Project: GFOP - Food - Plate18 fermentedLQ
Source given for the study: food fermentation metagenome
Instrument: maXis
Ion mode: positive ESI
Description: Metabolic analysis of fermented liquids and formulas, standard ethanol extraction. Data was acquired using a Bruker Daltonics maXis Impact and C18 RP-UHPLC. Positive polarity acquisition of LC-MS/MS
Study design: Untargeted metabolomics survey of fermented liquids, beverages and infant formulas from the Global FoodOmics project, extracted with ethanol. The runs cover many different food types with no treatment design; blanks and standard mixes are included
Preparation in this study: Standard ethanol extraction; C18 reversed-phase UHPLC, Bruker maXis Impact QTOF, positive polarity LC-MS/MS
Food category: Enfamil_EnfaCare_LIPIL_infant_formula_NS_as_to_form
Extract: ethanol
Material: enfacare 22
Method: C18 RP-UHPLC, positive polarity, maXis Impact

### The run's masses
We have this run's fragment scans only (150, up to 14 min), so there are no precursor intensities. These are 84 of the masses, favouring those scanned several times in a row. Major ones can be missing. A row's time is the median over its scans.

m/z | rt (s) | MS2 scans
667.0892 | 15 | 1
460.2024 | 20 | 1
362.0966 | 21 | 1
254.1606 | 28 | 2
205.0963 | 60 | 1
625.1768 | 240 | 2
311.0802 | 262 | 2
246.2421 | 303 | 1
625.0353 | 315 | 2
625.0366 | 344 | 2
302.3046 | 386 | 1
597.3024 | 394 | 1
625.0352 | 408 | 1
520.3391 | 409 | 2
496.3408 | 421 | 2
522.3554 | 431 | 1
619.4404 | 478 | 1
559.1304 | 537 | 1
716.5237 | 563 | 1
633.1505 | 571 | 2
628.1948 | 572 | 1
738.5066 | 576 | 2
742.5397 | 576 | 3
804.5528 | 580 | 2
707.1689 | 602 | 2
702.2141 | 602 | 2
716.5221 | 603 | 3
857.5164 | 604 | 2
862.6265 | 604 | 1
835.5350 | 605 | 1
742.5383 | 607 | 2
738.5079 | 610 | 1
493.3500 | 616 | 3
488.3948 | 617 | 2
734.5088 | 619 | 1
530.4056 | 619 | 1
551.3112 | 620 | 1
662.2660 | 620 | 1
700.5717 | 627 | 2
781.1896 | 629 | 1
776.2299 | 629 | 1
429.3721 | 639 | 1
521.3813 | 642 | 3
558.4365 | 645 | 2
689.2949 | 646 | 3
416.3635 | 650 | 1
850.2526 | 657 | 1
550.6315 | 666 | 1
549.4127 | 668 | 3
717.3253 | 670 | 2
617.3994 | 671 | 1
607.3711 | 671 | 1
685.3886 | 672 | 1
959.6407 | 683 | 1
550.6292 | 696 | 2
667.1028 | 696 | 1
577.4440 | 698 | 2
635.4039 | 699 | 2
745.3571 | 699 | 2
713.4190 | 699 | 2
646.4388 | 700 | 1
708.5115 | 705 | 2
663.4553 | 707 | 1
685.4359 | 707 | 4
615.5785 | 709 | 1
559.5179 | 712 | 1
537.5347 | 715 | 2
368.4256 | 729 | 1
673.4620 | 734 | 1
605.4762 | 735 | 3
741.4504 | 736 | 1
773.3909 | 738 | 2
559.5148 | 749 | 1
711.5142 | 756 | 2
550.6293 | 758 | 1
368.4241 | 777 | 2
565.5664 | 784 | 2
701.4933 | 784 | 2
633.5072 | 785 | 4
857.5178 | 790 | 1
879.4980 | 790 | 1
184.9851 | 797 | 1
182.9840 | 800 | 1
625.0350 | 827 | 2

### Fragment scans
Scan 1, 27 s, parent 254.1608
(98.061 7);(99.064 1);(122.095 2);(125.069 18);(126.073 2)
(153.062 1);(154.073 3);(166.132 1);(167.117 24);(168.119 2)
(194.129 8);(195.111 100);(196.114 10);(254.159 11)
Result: [M+H]+ of C11H19N5O2; a weak lead is Verpacamide A, NC(N)=NCCCC1NC(=O)C2CCCN2C1=O or something close to it. Likely class: Carboxylic acids and derivatives.
Peak formulas, by exact mass:
98.061 C5H8NO+
167.117 C9H15N2O+
194.129 C10H16N3O+
195.111 C10H15N2O2+
254.159 precursor

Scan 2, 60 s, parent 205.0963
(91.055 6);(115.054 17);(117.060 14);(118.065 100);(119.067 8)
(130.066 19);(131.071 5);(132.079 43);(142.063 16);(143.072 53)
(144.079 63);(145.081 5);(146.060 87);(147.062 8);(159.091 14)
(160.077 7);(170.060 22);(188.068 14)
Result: [M+H]+ of Tryptophan (C11H12N2O2); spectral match. O=C(O)C(N)Cc1c[nH]c2ccccc12. (Indoles and derivatives).
Peak formulas, by exact mass:
91.055 C7H7+
115.054 C9H7+
118.065 C8H8N+ (*c1c[nH]c2ccccc12)
132.079 C9H10N+ (*Cc1c[nH]c2ccccc12)
143.072 C10H9N+•
146.060 C9H8NO+
159.091 C10H11N2+ tryptophan immonium
170.060 C11H8NO+

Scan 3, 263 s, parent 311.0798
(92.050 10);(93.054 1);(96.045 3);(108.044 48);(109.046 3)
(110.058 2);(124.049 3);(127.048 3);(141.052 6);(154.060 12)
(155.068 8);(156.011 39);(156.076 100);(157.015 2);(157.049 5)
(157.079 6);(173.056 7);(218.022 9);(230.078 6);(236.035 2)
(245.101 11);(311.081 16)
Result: [M+H]+ of C12H14N4O4S, probably Sulfadimethoxine, COc1cc(NS(=O)(=O)c2ccc(N)cc2)nc(OC)n1. Likely class: Benzene and substituted derivatives.
Possible structures for C12H14N4O4S [M+H]+ (probability):
Sulfadimethoxine, COc1cc(NS(=O)(=O)c2ccc(N)cc2)nc(OC)n1 0.79
sulphamoprine, COc1cc(OC)nc(NS(=O)(=O)c2ccc(N)cc2)n1 0.09
Sulfadoxine, COc1ncnc(NS(=O)(=O)c2ccc(N)cc2)c1OC 0.05
other 0.07
Peak formulas, by exact mass:
92.050 C6H6N+ (*c1ccc(N)cc1)
108.044 C6H6NO+
154.060 C6H8N3O2+ (*Nc1cc(OC)nc(OC)n1)
156.011 C6H6NO2S+ (*S(=O)(=O)c1ccc(N)cc1)
156.076 C6H10N3O2+ (*Nc1cc(OC)nc(OC)n1)
157.049 C7H9O4+
218.022 C6H8N3O4S+ (*S(=O)(=O)Nc1cc(OC)nc(OC)n1)
245.101 C12H13N4O2+
311.081 precursor

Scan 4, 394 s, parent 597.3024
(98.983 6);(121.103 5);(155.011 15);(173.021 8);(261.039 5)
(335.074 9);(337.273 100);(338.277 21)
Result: A weak lead: LPI 18:2, C27H49O12P, [M+H]+.
Peak formulas, by exact mass:
98.983 H4O4P+
155.011 C3H8O5P+
173.021 C3H10O6P+
261.039 C13H9O6+
335.074 C9H20O11P+
337.273 C21H37O3+

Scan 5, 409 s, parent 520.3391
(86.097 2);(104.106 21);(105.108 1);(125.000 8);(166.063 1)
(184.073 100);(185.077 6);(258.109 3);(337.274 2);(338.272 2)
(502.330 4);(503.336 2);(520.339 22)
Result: Level 3: LPC 18:2 | C26H50NO7P | [M+H]+.
Peak formulas, by exact mass:
104.106 C5H14NO+
125.000 C2H6O4P+
184.073 C5H15NO4P+
520.339 precursor

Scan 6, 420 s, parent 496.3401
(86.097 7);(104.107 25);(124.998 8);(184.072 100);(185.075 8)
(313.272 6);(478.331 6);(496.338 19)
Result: LPC 16:0, C24H50NO7P, [M+H]+; lysophosphatidylcholine by its class-specific fragments.
Peak formulas, by exact mass:
86.097 C5H12N+
104.107 C5H14NO+
184.072 C5H15NO4P+
313.272 C19H37O3+
496.338 precursor

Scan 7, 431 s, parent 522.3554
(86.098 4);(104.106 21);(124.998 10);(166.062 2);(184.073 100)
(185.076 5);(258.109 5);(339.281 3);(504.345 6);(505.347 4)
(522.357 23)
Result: LPC 18:1, C26H52NO7P, [M+H]+; lysophosphatidylcholine by its class-specific fragments.
Peak formulas, by exact mass:
104.106 C5H14NO+
124.998 C2H6O4P+
184.073 C5H15NO4P+
258.109 C8H21NO6P+
504.345 C26H51NO6P+
522.357 precursor

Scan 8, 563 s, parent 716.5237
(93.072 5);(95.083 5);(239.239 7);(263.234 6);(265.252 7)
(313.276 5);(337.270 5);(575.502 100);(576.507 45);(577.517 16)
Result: Lipid: PE 34:2 (C39H74NO8P, [M+H]+).
Peak formulas, by exact mass:
263.234 C18H31O+
265.252 C18H33O+
337.270 C21H37O3+
575.502 C37H67O4+
577.517 C37H69O4+

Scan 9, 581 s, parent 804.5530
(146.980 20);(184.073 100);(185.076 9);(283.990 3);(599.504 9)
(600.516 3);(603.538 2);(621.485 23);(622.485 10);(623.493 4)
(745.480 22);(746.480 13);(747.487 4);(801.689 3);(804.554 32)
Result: [M+H]+ of PC 38:7, C46H78NO8P.
Peak formulas, by exact mass:
184.073 C5H15NO4P+
745.480 C43H70O8P+
746.480 C43H71O8P+•
804.554 precursor

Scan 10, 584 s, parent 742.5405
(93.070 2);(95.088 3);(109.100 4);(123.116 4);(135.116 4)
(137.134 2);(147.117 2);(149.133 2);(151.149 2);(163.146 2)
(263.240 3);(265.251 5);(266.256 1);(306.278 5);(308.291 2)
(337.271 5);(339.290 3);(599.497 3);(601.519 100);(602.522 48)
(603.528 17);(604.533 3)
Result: Level 3: PE 36:3 | C41H76NO8P | [M+H]+.
Peak formulas, by exact mass:
265.251 C18H33O+
306.278 C20H36NO+
337.271 C21H37O3+
601.519 C39H69O4+

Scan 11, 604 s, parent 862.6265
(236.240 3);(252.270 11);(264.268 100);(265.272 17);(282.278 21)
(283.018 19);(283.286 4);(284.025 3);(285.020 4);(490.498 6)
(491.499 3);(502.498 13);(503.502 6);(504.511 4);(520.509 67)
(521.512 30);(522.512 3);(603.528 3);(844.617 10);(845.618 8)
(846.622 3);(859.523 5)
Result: Lipid Hex2Cer 18:1;O2/16:0 (C46H87NO13, [M+H]+), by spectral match. Class: dihexosylceramide.
Peak formulas, by exact mass:
264.268 C18H34N+
282.278 C18H36NO+
490.498 C33H64NO+
502.498 C34H64NO+
520.509 C34H66NO2+
844.617 C46H86NO12+

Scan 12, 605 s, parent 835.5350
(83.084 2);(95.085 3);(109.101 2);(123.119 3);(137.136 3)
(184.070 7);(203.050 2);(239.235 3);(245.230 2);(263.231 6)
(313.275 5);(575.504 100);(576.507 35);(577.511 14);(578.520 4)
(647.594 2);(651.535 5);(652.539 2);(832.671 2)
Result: A weak lead: PI 34:2, C43H79O13P, [M+H]+.
Peak formulas, by exact mass:
575.504 C37H67O4+
651.535 C36H75O9+

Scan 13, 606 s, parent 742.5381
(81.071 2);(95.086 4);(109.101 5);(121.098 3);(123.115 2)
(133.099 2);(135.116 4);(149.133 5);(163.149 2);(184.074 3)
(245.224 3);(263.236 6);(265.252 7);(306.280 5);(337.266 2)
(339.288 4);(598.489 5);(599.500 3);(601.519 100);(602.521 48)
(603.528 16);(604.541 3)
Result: phosphatidylethanolamine; PE 36:3; C41H76NO8P; [M+H]+.
Peak formulas, by exact mass:
95.086 C7H11+
109.101 C8H13+
135.116 C10H15+
263.236 C18H31O+
265.252 C18H33O+
306.280 C20H36NO+
598.489 C35H69NO4P+
601.519 C39H69O4+

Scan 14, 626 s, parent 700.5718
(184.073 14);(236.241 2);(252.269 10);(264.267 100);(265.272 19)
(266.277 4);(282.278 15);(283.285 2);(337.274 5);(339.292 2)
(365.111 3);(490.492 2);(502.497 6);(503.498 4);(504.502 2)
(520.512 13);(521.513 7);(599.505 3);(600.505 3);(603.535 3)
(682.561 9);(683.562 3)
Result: Lipid: HexCer 18:1;O2/16:0 (C40H77NO8, [M+H]+).
Peak formulas, by exact mass:
252.269 C17H34N+
264.267 C18H34N+
282.278 C18H36NO+
337.274 C21H37O3+
502.497 C34H64NO+
682.561 C40H76NO7+

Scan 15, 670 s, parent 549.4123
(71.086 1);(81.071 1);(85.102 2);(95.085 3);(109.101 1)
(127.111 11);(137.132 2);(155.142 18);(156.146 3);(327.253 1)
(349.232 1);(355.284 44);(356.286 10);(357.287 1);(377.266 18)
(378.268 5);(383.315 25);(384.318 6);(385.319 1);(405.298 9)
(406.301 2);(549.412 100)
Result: Ion C31H58NaO6+, likely [M+Na]+ of C31H58O6; structure open. Likely class: Glycerolipids.
Peak formulas, by exact mass:
95.085 C7H11+
127.111 C8H15O+
137.132 C10H17+
155.142 C10H19O+
355.284 C21H39O4+
377.266 C21H38NaO4+
383.315 C23H43O4+
405.298 C23H42NaO4+
549.412 precursor

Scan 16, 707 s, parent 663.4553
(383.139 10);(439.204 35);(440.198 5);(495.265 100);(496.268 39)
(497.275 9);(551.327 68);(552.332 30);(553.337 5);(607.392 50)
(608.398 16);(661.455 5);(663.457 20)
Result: Tris(2,4-di-tert-butylphenyl)phosphate, C42H63O4P, [M+H]+, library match (level 2). SMILES CC(C)(C)c1ccc(OP(=O)(Oc2ccc(C(C)(C)C)cc2C(C)(C)C)Oc2ccc(C(C)(C)C)cc2C(C)(C)C)c(C(C)(C)C)c1. Belongs to Organic phosphoric acids and derivatives.
Peak formulas, by exact mass:
383.139 C22H24O4P+
439.204 C26H32O4P+
495.265 C30H40O4P+
551.327 C34H48O4P+
607.392 C38H56O4P+

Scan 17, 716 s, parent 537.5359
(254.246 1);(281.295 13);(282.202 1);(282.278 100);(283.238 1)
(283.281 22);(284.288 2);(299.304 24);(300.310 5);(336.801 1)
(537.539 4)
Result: [M+H]+ of C34H68N2O2; a weak lead is N-[2-(hexadecanoylamino)ethyl]hexadecanamide, CCCCCCCCCCCCCCCC(=O)NCCNC(=O)CCCCCCCCCCCCCCC or something close to it. Likely class: Fatty Acyls.
Peak formulas, by exact mass:
281.295 C18H37N2+
282.278 C18H36NO+
299.304 C18H39N2O+
537.539 precursor

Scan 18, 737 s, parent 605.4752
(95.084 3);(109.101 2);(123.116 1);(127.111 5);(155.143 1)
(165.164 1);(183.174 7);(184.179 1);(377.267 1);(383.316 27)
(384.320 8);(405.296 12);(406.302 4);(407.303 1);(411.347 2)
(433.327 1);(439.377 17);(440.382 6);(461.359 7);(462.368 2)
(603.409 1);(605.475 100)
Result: Ion C35H66NaO6+, likely [M+Na]+ of C35H66O6; structure open. Likely class: Glycerolipids.
Peak formulas, by exact mass:
95.084 C7H11+
109.101 C8H13+
127.111 C8H15O+
183.174 C12H23O+
383.316 C23H43O4+
405.296 C23H42NaO4+
411.347 C25H47O4+
433.327 C25H46NaO4+
461.359 C27H50NaO4+
605.475 precursor

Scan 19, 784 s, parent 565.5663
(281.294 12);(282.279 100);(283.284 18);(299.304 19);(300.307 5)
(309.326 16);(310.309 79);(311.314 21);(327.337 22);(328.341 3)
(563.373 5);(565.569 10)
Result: [M+H]+ of C36H72N2O2; probably N-[2-(hexadecanoylamino)ethyl]octadecanamide, CCCCCCCCCCCCCCCCCC(=O)NCCNC(=O)CCCCCCCCCCCCCCC or a near isomer. Likely class: Fatty Acyls.
Peak formulas, by exact mass:
281.294 C18H37N2+
282.279 C18H36NO+
299.304 C18H39N2O+
309.326 C20H41N2+
310.309 C20H40NO+
327.337 C20H43N2O+
565.569 precursor

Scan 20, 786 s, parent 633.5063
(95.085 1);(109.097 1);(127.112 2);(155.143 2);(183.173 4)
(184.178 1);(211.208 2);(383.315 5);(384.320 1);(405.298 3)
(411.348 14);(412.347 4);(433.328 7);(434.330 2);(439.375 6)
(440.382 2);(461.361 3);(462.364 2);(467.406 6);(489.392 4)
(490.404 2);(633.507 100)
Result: Ion C37H70NaO6+, likely [M+Na]+ of C37H70O6; structure open. Likely class: Glycerolipids.
Peak formulas, by exact mass:
95.085 C7H11+
127.112 C8H15O+
155.143 C10H19O+
183.173 C12H23O+
383.315 C23H43O4+
405.298 C23H42NaO4+
411.348 C25H47O4+
433.328 C25H46NaO4+
461.361 C27H50NaO4+
489.392 C29H54NaO4+
633.507 precursor

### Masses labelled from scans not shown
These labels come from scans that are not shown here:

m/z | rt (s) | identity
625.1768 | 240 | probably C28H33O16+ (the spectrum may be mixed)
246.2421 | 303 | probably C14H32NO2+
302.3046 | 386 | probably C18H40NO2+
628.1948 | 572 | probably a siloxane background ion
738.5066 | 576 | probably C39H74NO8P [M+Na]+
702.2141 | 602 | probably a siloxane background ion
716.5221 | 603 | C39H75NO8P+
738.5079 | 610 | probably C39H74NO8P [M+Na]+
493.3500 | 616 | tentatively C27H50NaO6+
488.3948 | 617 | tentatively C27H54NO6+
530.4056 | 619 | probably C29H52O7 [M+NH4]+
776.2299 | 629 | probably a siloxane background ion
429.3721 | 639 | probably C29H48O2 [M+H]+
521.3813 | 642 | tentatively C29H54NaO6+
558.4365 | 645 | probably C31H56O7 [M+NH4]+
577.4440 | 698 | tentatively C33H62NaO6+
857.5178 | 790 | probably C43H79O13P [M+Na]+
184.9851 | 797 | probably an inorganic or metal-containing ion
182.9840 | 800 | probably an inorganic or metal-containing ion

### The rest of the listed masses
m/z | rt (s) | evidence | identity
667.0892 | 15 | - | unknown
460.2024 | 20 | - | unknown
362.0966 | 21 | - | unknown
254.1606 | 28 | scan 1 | tentatively Verpacamide A or an isomer, C11H19N5O2 [M+H]+
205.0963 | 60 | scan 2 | putatively Tryptophan, C11H12N2O2 [M+H]+
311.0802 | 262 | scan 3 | likely Sulfadimethoxine, C12H14N4O4S [M+H]+, often an added standard
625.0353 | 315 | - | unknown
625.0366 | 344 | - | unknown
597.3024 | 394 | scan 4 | tentatively LPI 18:2, C27H49O12P [M+H]+
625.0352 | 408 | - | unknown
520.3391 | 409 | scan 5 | LPC 18:2, C26H50NO7P [M+H]+
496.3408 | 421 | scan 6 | LPC 16:0, C24H50NO7P [M+H]+
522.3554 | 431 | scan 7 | LPC 18:1, C26H52NO7P [M+H]+
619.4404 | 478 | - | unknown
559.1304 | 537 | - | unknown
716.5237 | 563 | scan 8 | PE 34:2, C39H74NO8P [M+H]+
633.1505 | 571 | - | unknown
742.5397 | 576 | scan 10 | PE 36:3, C41H76NO8P [M+H]+
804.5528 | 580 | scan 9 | PC 38:7, C46H78NO8P [M+H]+
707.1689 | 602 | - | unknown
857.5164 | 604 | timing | probably [M+Na]+ of the molecule that gives 835.5350 (tentatively PI 34:2)
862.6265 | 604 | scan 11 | putatively Hex2Cer 18:1;O2/16:0, C46H87NO13 [M+H]+
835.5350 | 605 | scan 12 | tentatively PI 34:2, C43H79O13P [M+H]+
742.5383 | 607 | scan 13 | PE 36:3, C41H76NO8P [M+H]+
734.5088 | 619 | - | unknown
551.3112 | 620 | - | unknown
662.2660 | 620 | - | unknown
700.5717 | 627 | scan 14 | HexCer 18:1;O2/16:0, C40H77NO8 [M+H]+
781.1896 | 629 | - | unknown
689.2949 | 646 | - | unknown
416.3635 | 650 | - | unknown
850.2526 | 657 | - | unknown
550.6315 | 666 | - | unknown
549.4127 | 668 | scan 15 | probably C31H58O6 [M+Na]+
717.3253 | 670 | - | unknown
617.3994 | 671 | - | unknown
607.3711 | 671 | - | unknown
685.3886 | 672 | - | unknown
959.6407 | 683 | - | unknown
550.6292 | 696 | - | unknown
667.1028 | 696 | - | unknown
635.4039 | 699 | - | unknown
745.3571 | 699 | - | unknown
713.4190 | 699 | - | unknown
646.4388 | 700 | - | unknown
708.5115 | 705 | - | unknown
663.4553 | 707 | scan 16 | putatively Tris(2,4-di-tert-butylphenyl)phosphate, C42H63O4P [M+H]+, usually a lab contaminant
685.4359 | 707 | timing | probably [M+Na]+ of the molecule that gives 663.4553 (putatively Tris(2,4-di-tert-butylphenyl)phosphate), usually a lab contaminant
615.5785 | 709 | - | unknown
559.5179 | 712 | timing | probably [M+Na]+ of the molecule that gives 537.5347 (tentatively N-[2-(hexadecanoylamino)ethyl]hexadecanamide or an isomer), usually a lab contaminant
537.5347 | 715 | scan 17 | tentatively N-[2-(hexadecanoylamino)ethyl]hexadecanamide or an isomer, C34H68N2O2 [M+H]+, usually a lab contaminant
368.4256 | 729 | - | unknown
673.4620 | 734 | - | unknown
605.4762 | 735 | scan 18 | probably C35H66O6 [M+Na]+
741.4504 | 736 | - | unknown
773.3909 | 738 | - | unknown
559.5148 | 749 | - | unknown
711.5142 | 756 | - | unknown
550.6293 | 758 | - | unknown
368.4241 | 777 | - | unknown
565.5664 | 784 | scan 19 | likely N-[2-(hexadecanoylamino)ethyl]octadecanamide or an isomer, C36H72N2O2 [M+H]+, usually a lab contaminant
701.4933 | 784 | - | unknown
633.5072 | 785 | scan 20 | probably C37H70O6 [M+Na]+
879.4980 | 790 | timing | probably [M+2Na-H]+ of the molecule that gives 857.5178 (C43H79O13P)
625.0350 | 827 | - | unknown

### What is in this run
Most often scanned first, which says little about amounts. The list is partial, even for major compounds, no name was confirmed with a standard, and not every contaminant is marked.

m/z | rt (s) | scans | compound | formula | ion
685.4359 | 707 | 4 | putatively Tris(2,4-di-tert-butylphenyl)phosphate, usually a lab contaminant | C42H63O4P | probably [M+Na]+
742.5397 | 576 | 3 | PE 36:3 | C41H76NO8P | [M+H]+
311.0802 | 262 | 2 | likely Sulfadimethoxine, often an added standard | C12H14N4O4S | [M+H]+
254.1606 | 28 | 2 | tentatively Verpacamide A or an isomer | C11H19N5O2 | [M+H]+
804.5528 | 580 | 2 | PC 38:7 | C46H78NO8P | [M+H]+
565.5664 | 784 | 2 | likely N-[2-(hexadecanoylamino)ethyl]octadecanamide or an isomer, usually a lab contaminant | C36H72N2O2 | [M+H]+
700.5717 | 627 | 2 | HexCer 18:1;O2/16:0 | C40H77NO8 | [M+H]+
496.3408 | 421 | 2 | LPC 16:0 | C24H50NO7P | [M+H]+
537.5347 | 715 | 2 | tentatively N-[2-(hexadecanoylamino)ethyl]hexadecanamide or an isomer, usually a lab contaminant | C34H68N2O2 | [M+H]+
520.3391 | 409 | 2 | LPC 18:2 | C26H50NO7P | [M+H]+
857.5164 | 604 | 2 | tentatively PI 34:2 | C43H79O13P | probably [M+Na]+
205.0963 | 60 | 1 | putatively Tryptophan | C11H12N2O2 | [M+H]+
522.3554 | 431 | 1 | LPC 18:1 | C26H52NO7P | [M+H]+
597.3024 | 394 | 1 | tentatively LPI 18:2 | C27H49O12P | [M+H]+
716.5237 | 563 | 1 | PE 34:2 | C39H74NO8P | [M+H]+
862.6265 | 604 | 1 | putatively Hex2Cer 18:1;O2/16:0 | C46H87NO13 | [M+H]+